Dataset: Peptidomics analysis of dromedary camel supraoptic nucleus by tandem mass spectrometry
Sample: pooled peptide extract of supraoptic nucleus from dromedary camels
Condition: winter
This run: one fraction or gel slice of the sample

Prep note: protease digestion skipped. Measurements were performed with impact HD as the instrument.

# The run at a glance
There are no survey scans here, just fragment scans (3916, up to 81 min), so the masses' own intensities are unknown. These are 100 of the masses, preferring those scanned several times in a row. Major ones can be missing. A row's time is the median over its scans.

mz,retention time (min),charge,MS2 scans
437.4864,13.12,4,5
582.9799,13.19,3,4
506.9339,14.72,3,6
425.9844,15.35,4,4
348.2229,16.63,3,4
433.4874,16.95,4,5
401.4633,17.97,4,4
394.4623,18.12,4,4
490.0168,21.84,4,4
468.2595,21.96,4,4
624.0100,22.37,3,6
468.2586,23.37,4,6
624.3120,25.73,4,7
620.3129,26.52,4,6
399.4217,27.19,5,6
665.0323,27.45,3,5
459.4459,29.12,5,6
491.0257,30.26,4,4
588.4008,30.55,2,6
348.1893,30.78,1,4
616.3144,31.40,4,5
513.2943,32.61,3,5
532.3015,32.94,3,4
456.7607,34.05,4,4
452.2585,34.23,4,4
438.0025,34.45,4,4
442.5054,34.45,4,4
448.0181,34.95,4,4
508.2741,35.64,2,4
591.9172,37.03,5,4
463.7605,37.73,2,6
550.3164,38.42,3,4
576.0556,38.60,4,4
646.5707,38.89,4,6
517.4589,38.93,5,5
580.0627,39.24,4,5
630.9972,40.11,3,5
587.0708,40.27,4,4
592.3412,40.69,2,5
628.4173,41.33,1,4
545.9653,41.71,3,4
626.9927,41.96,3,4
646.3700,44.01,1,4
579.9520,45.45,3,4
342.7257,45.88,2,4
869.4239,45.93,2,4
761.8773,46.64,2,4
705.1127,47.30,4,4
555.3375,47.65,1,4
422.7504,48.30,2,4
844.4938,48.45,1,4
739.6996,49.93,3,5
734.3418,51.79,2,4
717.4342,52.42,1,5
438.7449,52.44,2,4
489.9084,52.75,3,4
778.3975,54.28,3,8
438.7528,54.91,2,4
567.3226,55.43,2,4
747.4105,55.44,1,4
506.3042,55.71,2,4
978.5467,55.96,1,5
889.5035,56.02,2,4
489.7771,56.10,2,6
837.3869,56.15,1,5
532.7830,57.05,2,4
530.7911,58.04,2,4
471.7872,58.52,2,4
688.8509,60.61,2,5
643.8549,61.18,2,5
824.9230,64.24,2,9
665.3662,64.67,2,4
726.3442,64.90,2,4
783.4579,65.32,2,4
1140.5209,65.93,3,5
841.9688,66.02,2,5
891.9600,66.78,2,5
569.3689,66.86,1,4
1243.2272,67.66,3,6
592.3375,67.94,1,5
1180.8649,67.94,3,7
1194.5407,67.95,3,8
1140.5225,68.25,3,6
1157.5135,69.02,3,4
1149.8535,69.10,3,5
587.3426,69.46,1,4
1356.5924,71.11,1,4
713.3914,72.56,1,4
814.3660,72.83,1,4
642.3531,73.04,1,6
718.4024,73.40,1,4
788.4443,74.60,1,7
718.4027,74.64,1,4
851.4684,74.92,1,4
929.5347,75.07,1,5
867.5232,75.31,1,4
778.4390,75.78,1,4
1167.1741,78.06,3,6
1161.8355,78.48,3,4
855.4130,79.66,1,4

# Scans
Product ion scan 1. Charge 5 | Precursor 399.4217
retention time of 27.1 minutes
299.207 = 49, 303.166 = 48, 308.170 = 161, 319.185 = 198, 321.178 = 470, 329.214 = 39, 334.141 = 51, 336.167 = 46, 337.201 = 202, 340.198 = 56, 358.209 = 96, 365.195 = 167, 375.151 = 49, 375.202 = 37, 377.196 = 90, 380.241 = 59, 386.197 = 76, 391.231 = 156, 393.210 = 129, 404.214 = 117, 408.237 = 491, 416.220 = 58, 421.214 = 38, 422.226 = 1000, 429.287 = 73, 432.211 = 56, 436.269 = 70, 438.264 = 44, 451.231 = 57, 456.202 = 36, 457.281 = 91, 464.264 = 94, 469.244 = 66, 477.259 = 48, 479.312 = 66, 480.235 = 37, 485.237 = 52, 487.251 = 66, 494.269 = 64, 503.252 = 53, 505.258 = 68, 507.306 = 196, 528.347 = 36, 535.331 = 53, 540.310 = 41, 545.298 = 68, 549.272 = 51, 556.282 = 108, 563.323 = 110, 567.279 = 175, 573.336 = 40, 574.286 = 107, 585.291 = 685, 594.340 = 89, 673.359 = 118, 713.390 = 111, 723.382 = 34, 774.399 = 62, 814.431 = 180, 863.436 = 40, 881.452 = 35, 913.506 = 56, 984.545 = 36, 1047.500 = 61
Proposed sequence: AKHAVSEGTKAVTKYTSSK, very high, 99%
From: Histone H4 (Cadr_000022244, A0A5N4CT25)
Peaks accounted for:
299.207 → int. KAV
303.166 → y3-H2O
319.185 → b3-H2O
321.178 → y3
337.201 → b3
358.209 → int. GTKA
375.151 → int. SEGT
380.241 → a4
404.214 → y4-H2O
408.237 → b4
422.226 → y4
436.269 → int. KHAV
479.312 → a5
507.306 → b5
567.279 → y5-H2O
585.291 → y5
594.340 → b6
713.390 → y6
723.382 → b7
814.431 → y7
863.436 → b9-H2O
881.452 → b9
913.506 → y8
984.545 → y9

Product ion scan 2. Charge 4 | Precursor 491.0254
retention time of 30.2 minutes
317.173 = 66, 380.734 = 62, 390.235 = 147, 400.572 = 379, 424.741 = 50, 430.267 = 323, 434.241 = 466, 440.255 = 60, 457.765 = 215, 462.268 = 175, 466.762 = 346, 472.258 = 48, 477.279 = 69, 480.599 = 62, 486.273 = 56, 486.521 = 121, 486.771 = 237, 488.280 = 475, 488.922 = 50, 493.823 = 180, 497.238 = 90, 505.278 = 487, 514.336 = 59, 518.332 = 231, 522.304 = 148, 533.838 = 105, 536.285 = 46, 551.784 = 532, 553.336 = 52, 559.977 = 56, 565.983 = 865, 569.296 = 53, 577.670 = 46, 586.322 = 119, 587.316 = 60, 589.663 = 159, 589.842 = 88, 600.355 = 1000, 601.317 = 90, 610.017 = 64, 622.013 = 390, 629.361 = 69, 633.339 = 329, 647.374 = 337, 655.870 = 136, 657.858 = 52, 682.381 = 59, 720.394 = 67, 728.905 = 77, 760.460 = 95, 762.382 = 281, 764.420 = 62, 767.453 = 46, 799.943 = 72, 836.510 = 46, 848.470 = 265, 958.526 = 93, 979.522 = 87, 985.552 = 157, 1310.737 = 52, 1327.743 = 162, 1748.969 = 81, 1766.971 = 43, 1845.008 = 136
Proposed sequence: PPAPAAQEPKDVLEKKKD, very high, 99%
From: protein disulfide-isomerase (Cadr_000027570, A0A5N4CD92)
Peaks accounted for:
380.734 → y6^2+
390.235 → y3
400.572 → y10^3+
424.741 → y15^4+
430.267 → y7^2+
434.241 → b5
440.255 → int. PKDV
466.762 → y17^4+
486.273 → y12^3+
486.521 → precursor-H2O^4+
486.771 → precursor-NH3^4+
497.238 → int. PAAQE
505.278 → b6
514.336 → int. EKKK
518.332 → y4
536.285 → int. PAPAAQ
551.784 → b11^2+
553.336 → int. PKDVL
565.983 → y15^3+
589.663 → y16^3+
600.355 → y10^2+
601.317 → b12^2+
610.017 → b17^3+
622.013 → y17^3+
629.361 → y5-H2O
633.339 → b7
647.374 → y5
655.870 → y11-H2O^2+
657.858 → b13^2+
682.381 → int. PKDVLE
720.394 → y12-NH3^2+
728.905 → y12^2+
760.460 → y6
762.382 → b8
764.420 → y13^2+
799.943 → y14^2+
848.470 → y15^2+
1310.737 → y11-H2O
1748.969 → y16-H2O
1766.971 → y16

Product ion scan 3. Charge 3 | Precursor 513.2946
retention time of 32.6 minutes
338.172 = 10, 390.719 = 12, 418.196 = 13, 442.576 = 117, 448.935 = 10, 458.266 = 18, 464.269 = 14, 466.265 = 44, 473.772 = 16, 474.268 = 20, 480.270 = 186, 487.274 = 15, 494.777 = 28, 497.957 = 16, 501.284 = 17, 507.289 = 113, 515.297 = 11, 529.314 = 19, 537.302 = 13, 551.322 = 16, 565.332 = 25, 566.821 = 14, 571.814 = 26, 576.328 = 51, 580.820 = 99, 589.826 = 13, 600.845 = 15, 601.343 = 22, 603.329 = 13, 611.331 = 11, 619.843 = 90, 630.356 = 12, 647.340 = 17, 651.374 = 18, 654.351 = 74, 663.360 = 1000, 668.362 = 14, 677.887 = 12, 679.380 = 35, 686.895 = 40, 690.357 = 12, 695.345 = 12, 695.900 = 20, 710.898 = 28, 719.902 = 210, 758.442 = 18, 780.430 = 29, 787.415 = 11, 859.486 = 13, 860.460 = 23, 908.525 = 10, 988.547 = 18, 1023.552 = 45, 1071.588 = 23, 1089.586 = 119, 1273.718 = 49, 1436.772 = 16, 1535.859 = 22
Proposed sequence: VLSSKDKTNVKTAF, very high, 99%
From: Hemoglobin subunit alpha (HBA, P63106) (or a close relative)
Peaks accounted for:
338.172 → y3
390.719 → y7^2+
418.196 → int. SSKD
442.576 → y12^3+
466.265 → y4
480.270 → y13^3+
487.274 → b9^2+
507.289 → precursor-H2O^3+
565.332 → y5
576.328 → y10^2+
600.845 → b11^2+
601.343 → b11^2+ iso1
611.331 → y11-NH3^2+
619.843 → y11^2+
630.356 → b6
651.374 → b12^2+
654.351 → y12-H2O^2+
663.360 → y12^2+
677.887 → b13-H2O^2+
679.380 → y6
686.895 → b13^2+
710.898 → y13-H2O^2+
719.902 → y13^2+
758.442 → b7
780.430 → y7
859.486 → b8
908.525 → y8
1023.552 → y9

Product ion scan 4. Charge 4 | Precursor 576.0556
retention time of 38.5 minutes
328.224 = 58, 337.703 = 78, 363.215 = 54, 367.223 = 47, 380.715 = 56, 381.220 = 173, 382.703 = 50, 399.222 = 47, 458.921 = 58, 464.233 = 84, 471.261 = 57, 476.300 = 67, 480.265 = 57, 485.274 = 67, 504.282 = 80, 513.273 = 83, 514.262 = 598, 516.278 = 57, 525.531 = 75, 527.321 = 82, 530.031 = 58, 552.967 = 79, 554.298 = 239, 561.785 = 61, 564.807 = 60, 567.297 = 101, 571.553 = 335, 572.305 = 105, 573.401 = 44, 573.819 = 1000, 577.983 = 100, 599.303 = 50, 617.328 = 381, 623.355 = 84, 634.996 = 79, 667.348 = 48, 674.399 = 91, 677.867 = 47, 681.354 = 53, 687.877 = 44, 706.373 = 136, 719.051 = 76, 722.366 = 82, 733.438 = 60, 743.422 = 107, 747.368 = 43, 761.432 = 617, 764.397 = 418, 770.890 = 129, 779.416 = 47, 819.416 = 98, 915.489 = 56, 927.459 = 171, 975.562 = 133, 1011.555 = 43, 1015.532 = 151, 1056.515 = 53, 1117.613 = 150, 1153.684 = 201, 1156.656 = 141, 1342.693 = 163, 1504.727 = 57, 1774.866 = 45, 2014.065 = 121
Proposed sequence: SPTIKPHPTASKEYFEKVNQ, very high, 99%
From: Thioredoxin-dependent peroxide reductase, mitochondrial (Cadr_000009616, A0A5N4DJB9)
Peaks accounted for:
363.215 → int. KPH
381.220 → b7^2+
382.703 → y6^2+
399.222 → b4
458.921 → b13^3+
464.233 → y7^2+
471.261 → y4-NH3
476.300 → int. IKPH
480.265 → b9^2+
485.274 → int. PTASK
504.282 → int. FEKV
513.273 → b14^3+
514.262 → y13^3+
527.321 → b5
530.031 → y18^4+
554.298 → y19^4+
571.553 → precursor-H2O^4+
617.328 → y5
623.355 → b12^2+
634.996 → y16^3+
674.399 → int. PTIKPH
687.877 → b13^2+
706.373 → y18^3+
719.051 → b19^3+
722.366 → y12^2+
733.438 → a7
743.422 → b7-H2O
747.368 → y6-NH3
761.432 → b7
764.397 → y6
770.890 → y13^2+
927.459 → y7
1056.515 → y8
1117.613 → b11
1774.866 → y15

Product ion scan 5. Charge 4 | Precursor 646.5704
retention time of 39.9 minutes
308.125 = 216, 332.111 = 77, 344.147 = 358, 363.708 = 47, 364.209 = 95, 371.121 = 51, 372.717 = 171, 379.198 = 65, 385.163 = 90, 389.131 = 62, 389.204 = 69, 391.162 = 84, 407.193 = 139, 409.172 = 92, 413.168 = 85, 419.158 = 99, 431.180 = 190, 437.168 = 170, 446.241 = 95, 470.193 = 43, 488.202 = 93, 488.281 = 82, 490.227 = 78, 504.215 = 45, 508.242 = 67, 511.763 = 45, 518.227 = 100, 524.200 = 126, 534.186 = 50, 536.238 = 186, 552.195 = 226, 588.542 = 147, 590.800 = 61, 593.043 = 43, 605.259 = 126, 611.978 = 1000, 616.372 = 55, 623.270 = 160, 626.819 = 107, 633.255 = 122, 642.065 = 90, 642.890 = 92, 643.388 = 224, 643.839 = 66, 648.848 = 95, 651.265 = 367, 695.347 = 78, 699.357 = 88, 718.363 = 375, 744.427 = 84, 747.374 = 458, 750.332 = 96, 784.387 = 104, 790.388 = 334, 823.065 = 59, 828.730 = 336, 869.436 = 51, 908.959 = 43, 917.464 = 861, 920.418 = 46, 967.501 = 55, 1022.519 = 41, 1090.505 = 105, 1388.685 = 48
Proposed sequence: VDESGYVPGYKHAGTYDQKVQGGK, very high, 99%
From: Tubulin polymerization-promoting protein (Cadr_000003860, A0A5N4EBN2)
Peaks accounted for:
308.125 → int. SGY
332.111 → int. DES
344.147 → b3
364.209 → y7-NH3^2+
372.717 → y7^2+
389.131 → int. DESG
407.193 → int. SGYV
413.168 → b4-H2O
431.180 → b4
437.168 → int. ESGY
446.241 → int. PGYK
470.193 → b5-H2O
488.202 → b5
488.281 → y5
511.763 → y9^2+
590.800 → y11^2+
593.043 → y22^4+
611.978 → y17^3+
616.372 → y6
623.270 → a6
633.255 → b6-H2O
642.065 → precursor-H2O^4+
651.265 → b6
699.357 → y19^3+
718.363 → y20^3+
744.427 → y7
747.374 → y21^3+
750.332 → b7
790.388 → y22^3+
828.730 → y23^3+
908.959 → y17-NH3^2+
917.464 → y17^2+
920.418 → b17^2+
1022.519 → y9
1388.685 → y13

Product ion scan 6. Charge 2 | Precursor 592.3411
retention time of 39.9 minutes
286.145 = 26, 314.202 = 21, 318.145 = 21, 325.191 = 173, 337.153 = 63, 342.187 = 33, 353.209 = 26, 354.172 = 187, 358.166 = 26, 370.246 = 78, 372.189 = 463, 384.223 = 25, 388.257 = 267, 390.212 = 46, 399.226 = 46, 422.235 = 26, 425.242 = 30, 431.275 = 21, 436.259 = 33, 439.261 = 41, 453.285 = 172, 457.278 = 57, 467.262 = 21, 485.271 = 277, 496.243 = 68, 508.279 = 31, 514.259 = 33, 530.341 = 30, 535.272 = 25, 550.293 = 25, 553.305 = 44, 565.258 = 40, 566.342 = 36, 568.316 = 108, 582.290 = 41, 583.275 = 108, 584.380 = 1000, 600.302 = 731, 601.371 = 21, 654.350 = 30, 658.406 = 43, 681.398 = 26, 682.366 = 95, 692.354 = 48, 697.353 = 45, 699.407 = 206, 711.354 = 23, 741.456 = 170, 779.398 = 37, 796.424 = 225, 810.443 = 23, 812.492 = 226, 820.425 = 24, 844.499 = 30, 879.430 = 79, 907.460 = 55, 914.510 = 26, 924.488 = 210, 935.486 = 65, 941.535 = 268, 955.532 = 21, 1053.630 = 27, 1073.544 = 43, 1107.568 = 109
Proposed sequence: NKELDPVQKL, very high, 99%
From: ATP synthase peripheral stalk subunit F6, mitochondrial (Cadr_000001018, A0A5N4EK76)
Peaks accounted for:
325.191 → int. PVQ
370.246 → y3-H2O
372.189 → b3
388.257 → y3
425.242 → int. LDPV
453.285 → int. PVQK
457.278 → a4
467.262 → b4-H2O
485.271 → b4
582.290 → b5-H2O
583.275 → b5-NH3
584.380 → y5
600.302 → b5
681.398 → y6-H2O
697.353 → b6
699.407 → y6
779.398 → b7-NH3
796.424 → b7
812.492 → y7
907.460 → b8-NH3
924.488 → b8
941.535 → y8

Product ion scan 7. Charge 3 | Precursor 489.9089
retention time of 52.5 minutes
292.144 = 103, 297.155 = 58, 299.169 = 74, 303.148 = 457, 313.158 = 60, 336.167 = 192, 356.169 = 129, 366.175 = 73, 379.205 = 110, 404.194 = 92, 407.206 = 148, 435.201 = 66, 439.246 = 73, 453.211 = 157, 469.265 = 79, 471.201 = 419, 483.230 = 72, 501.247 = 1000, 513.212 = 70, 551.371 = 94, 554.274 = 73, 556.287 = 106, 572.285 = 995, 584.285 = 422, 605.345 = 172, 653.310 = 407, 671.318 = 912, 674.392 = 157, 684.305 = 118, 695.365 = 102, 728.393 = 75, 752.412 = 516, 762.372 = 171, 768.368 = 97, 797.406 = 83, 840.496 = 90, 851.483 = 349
Proposed sequence: AFHDISPQAPTHF, very high, 99%
From: Histidine triad nucleotide-binding protein 1 (Cadr_000004600, A0A5N4EBW1)
Peaks accounted for:
297.155 → int. PQA
303.148 → y2
336.167 → int. PTH
356.169 → b3
404.194 → y3
407.206 → int. APTH
453.211 → int. HDIS
471.201 → b4
501.247 → y4
554.274 → y5-H2O
556.287 → a5
572.285 → y5
584.285 → b5
653.310 → b6-H2O
671.318 → b6
768.368 → b7

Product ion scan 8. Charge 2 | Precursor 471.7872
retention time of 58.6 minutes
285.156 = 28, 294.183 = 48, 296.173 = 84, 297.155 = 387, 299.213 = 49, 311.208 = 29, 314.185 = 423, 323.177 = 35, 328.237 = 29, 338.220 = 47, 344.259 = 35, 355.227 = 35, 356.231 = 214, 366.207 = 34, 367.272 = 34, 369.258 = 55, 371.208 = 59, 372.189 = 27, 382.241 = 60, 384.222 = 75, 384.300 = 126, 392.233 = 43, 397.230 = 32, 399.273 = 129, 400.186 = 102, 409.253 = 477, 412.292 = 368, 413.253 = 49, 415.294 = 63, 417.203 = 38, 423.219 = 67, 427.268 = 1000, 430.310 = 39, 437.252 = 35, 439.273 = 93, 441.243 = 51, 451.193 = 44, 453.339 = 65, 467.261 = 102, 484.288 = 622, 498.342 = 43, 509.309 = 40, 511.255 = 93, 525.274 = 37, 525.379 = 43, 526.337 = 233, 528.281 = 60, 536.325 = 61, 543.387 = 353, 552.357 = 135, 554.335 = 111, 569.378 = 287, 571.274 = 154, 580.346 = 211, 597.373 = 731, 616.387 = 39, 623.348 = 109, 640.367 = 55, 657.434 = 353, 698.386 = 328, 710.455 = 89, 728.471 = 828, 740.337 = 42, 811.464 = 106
Proposed sequence: DVANKIGII, low, 50%; alternatively DVANKLGII, low, 50%
Leucine and isoleucine cannot be told apart here.
From: Large ribosomal subunit protein uL23 (Cadr_000019427, A0A5N4D3L3)
Fragments explained for the first candidate:
285.156 → int. VAN
314.185 → int. ANK
356.231 → int. NKI
372.189 → a4
397.230 → b8-H2O^2+
400.186 → b4
412.292 → int. KIGI
413.253 → int. VANK
415.294 → y4
427.268 → int. ANKI
511.255 → b5-NH3
528.281 → b5
543.387 → y5
623.348 → b6-H2O
657.434 → y6
698.386 → b7
728.471 → y7
811.464 → b8

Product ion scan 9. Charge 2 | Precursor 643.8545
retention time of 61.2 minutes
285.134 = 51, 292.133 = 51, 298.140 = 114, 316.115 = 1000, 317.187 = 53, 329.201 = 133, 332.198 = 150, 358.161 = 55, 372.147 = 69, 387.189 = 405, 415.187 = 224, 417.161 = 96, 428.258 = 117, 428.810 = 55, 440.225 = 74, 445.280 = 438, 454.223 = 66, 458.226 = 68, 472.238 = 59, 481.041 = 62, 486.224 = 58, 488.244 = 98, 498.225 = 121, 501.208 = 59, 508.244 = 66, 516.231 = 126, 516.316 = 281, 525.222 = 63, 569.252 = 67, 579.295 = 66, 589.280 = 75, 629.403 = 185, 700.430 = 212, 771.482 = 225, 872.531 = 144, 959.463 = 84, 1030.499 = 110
Proposed sequence: AEDVTAALAKQGL, very high, 99%
From: Microtubule-associated protein (Cadr_000007145, A0A5N4E6K7)
Peaks accounted for:
316.115 → b3
317.187 → y3
387.189 → a4
415.187 → b4
428.258 → y4-NH3
445.280 → y4
498.225 → b5-H2O
516.231 → b5
516.316 → y5
569.252 → b6-H2O
629.403 → y6
700.430 → y7
771.482 → y8
872.531 → y9

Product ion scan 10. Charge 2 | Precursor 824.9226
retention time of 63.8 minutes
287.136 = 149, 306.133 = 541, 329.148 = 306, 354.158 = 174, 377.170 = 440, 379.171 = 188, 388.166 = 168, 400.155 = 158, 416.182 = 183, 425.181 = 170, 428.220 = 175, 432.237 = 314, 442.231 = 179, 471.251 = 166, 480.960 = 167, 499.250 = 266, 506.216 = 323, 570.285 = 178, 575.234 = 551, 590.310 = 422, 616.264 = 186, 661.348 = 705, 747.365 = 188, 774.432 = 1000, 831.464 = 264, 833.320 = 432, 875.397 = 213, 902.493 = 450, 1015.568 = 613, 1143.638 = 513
Proposed sequence: RFQSAAIGALQEASEA, very high, 99%
From: Histone H3 (Cadr_000019824, A0A5N4D610)
Peaks accounted for:
287.136 → int. QSA
306.133 → y3
329.148 → int. QEA
377.170 → y4
416.182 → int. QEAS
432.237 → b3
442.231 → int. ALQE
506.216 → y5
590.310 → b5
616.264 → y6-H2O
661.348 → b6
747.365 → y7
774.432 → b7
831.464 → b8
902.493 → b9
1015.568 → b10
1143.638 → b11

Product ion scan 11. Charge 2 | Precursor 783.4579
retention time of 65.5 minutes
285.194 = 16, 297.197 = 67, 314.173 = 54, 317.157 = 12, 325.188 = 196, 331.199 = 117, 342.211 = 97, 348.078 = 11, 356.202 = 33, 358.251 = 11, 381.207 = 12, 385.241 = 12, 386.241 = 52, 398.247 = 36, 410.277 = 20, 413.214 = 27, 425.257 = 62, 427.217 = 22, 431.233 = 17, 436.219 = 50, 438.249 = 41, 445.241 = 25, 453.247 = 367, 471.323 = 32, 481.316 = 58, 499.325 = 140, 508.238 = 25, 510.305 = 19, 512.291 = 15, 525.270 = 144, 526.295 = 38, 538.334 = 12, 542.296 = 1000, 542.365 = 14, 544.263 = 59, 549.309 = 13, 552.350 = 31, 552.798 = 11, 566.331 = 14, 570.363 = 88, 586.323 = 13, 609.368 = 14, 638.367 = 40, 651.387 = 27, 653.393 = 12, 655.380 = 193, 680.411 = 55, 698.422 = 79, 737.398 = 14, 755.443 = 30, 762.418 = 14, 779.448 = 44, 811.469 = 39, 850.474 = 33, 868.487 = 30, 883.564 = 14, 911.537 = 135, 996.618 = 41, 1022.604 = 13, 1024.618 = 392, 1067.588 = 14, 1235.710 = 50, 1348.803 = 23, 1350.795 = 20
Proposed sequence: GKVTIAQGGVLPNIQA, very high, 99%
From: Histone H4 (Cadr_000022263, A0A5N4CQI7)
Peaks accounted for:
285.194 → b3
314.173 → y3-NH3
325.188 → int. LPN
331.199 → y3
386.241 → b4
445.241 → y4
453.247 → int. PNIQ
481.316 → b5-H2O
499.325 → b5
525.270 → y5-NH3
542.296 → y5
542.365 → a6
552.350 → b6-H2O
570.363 → b6
655.380 → y6
680.411 → b7-H2O
698.422 → b7
755.443 → b8
811.469 → y8
868.487 → y9
911.537 → b10
996.618 → a11
1024.618 → b11
1067.588 → y11
1235.710 → b13
1348.803 → b14

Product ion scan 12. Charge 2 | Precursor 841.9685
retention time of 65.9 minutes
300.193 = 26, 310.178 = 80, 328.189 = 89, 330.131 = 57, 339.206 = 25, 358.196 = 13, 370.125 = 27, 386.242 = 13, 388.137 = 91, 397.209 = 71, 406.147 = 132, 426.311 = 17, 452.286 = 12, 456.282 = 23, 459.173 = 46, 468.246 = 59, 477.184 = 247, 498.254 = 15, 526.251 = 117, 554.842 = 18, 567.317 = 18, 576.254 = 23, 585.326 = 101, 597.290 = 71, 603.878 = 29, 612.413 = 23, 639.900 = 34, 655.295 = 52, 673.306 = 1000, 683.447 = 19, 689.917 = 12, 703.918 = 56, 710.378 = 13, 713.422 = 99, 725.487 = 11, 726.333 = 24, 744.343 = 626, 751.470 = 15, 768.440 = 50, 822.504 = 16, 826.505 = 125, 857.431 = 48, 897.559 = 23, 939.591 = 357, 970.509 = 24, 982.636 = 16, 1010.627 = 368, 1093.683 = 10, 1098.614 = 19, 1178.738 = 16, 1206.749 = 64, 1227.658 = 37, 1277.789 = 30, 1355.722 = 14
Proposed sequence: [Acetyl]-ATLKEKLIAPVAEEE, very high, 99%
From: L-lactate dehydrogenase (Cadr_000029168, A0A5N4C677)
Peaks accounted for:
300.193 → a3
310.178 → b3-H2O
328.189 → b3
330.131 → int. AEE
339.206 → int. APVA
386.242 → int. KEK
388.137 → y3-H2O
397.209 → int. PVAE
406.147 → y3
426.311 → int. KLIA
456.282 → b4
459.173 → y4-H2O
477.184 → y4
526.251 → int. PVAEE
567.317 → b5-H2O
576.254 → y5
585.326 → b5
603.878 → b11^2+
655.295 → y6-H2O
673.306 → y6
703.918 → b13^2+
713.422 → b6
726.333 → y7-H2O
744.343 → y7
768.440 → b14^2+
826.505 → b7
857.431 → y8
939.591 → b8
970.509 → y9
982.636 → a9
1010.627 → b9
1098.614 → y10
1206.749 → b11
1227.658 → y11
1277.789 → b12

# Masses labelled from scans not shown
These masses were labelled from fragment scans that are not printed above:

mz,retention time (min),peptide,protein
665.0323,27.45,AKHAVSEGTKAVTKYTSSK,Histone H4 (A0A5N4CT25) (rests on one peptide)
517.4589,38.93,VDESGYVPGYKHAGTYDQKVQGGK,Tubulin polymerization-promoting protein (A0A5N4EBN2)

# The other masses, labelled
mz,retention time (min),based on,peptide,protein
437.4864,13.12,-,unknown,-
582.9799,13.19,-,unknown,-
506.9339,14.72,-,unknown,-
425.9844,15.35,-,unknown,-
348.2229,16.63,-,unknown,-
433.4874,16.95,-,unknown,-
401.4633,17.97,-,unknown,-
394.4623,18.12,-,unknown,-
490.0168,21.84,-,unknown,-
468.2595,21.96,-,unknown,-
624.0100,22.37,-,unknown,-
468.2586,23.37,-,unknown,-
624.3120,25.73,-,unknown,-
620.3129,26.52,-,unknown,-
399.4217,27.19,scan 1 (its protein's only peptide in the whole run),AKHAVSEGTKAVTKYTSSK,Histone H4 (A0A5N4CT25) (rests on one peptide)
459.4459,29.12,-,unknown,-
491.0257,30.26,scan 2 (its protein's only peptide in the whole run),PPAPAAQEPKDVLEKKKD,protein disulfide-isomerase (A0A5N4CD92) (rests on one peptide)
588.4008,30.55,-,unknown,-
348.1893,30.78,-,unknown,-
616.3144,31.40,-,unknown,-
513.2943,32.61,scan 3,VLSSKDKTNVKTAF,HBA (or a close relative)
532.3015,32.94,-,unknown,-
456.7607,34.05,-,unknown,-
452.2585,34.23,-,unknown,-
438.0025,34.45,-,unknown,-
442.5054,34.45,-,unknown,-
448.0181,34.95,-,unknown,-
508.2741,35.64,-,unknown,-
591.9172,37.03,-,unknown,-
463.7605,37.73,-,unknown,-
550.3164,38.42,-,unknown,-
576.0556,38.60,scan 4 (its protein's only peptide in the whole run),SPTIKPHPTASKEYFEKVNQ,"Thioredoxin-dependent peroxide reductase, mitochondrial (A0A5N4DJB9) (rests on one peptide)"
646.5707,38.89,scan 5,VDESGYVPGYKHAGTYDQKVQGGK,Tubulin polymerization-promoting protein (A0A5N4EBN2)
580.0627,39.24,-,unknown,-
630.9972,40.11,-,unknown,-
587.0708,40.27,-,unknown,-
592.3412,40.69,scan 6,NKELDPVQKL,"ATP synthase peripheral stalk subunit F6, mitochondrial (A0A5N4EK76)"
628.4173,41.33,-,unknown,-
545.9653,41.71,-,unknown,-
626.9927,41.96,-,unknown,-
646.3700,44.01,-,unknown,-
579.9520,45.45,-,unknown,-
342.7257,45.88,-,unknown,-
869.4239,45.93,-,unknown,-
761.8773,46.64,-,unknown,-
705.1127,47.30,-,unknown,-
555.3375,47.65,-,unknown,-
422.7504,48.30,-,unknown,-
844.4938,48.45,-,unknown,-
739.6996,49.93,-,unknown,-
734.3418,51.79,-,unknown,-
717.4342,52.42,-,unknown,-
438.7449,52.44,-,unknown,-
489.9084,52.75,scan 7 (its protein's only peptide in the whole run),AFHDISPQAPTHF,Histidine triad nucleotide-binding protein 1 (A0A5N4EBW1) (rests on one peptide)
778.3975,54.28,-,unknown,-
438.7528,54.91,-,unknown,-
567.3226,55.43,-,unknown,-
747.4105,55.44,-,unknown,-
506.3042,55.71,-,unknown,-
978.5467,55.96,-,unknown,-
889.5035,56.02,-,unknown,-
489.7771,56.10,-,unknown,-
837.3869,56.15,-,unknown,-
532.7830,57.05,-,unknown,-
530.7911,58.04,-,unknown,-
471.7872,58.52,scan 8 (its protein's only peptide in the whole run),DVANKIGII (I or L uncertain),Large ribosomal subunit protein uL23 (A0A5N4D3L3) (rests on one peptide)
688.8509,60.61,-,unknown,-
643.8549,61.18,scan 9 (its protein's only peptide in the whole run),AEDVTAALAKQGL,Microtubule-associated protein (A0A5N4E6K7) (rests on one peptide)
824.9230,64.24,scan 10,RFQSAAIGALQEASEA,Histone H3 (A0A5N4D610)
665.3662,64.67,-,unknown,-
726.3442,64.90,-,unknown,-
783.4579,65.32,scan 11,GKVTIAQGGVLPNIQA,Histone H4 (A0A5N4CQI7)
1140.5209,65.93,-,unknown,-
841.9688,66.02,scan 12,[Acetyl]-ATLKEKLIAPVAEEE,L-lactate dehydrogenase (A0A5N4C677)
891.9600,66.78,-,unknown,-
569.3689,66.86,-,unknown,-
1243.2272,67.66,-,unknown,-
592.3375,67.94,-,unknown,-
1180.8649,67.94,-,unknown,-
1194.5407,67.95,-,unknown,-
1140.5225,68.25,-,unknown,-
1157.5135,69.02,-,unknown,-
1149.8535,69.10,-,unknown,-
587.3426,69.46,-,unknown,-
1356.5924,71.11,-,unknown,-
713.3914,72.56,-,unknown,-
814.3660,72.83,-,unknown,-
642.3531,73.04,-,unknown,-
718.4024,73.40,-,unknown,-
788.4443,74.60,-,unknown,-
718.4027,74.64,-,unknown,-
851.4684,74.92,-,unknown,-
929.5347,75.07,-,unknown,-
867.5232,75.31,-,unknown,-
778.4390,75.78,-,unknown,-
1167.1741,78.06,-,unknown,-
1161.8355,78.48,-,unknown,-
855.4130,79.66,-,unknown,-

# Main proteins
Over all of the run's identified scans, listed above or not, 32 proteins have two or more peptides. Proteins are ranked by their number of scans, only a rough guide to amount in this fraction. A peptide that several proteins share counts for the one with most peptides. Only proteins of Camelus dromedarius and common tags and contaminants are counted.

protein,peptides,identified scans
"Hemoglobin subunit alpha (HBA, P63106)",11,32
"Histone H4 (Cadr_000022263, A0A5N4CQI7)",7,17
"Histone H3 (Cadr_000019824, A0A5N4D610)",4,16
"ATP synthase peripheral stalk subunit F6, mitochondrial (Cadr_000001018, A0A5N4EK76)",5,14
"Tubulin polymerization-promoting protein (Cadr_000003860, A0A5N4EBN2)",3,13
"Fructose-bisphosphate aldolase (Cadr_000019375, A0A5N4D5Z5)",5,9
"L-lactate dehydrogenase (Cadr_000029168, A0A5N4C677)",3,8
"Amino acid transporter (Cadr_000018243, A0A5N4D7L9)",3,7
"Peroxiredoxin-2 (Cadr_000025443, A0A5N4CLE1)",3,6
"Clathrin coat assembly protein AP180 (Cadr_000009975, A0A5N4DX53)",2,6
"Parkinson disease protein 7 homolog (Cadr_000013169, A0A5N4DDL3)",2,6
"Macrophage migration inhibitory factor (Cadr_000028313, A0A5N4C8Q5)",3,5
"Tubulin alpha chain (Cadr_000007382, A0A5N4E7A2)",2,5
"Triosephosphate isomerase (Cadr_000029358, A0A5N4C6L9)",2,5
"Beta-synuclein (Cadr_000025806, A0A5N4CLT3)",2,5
"Hemoglobin subunit beta (HBB, P68231)",2,4
"Apolipoprotein E (APOE, P0DOC3)",2,4
"Pyruvate kinase (Cadr_000026320, A0A5N4CF40)",2,4
"Creatine kinase B-type (Cadr_000006514, A0A5N4E2R9)",2,4
"Cofilin-1 (Cofilin-1, A0A5N4BXP5)",2,4
"Histone H2A (Cadr_000005098, A0A5N4ECK2)",2,4
"Copper transport protein ATOX1 (Cadr_000004922, A0A5N4ECW3)",2,4
"Phosphoglycerate kinase (Cadr_000003108, A0A5N4C286)",3,3
"Superoxide dismutase [Cu-Zn] (SOD1, H6BDU4)",2,3
"Microtubule-associated protein (Cadr_000019613, A0A5N4D0Z7)",2,3
"Glial fibrillary acidic protein (Cadr_000019499, A0A5N4D3W8)",2,3
"Enolase (Cadr_000013178, A0A5N4DC45)",2,3
"Cathepsin D (Cadr_000030493, A0A5N4BY99)",2,3
"Glyceraldehyde-3-phosphate dehydrogenase (Cadr_000029373, A0A5N4C6U9)",2,3
"Histone H3 (Histone H3, A0A5N4CP29)",2,3
"40S ribosomal protein S26 (Cadr_000016644, A0A5N4DGI0)",2,3
"Acyl-CoA-binding protein (Cadr_000006694, A0A5N4E7I5)",2,3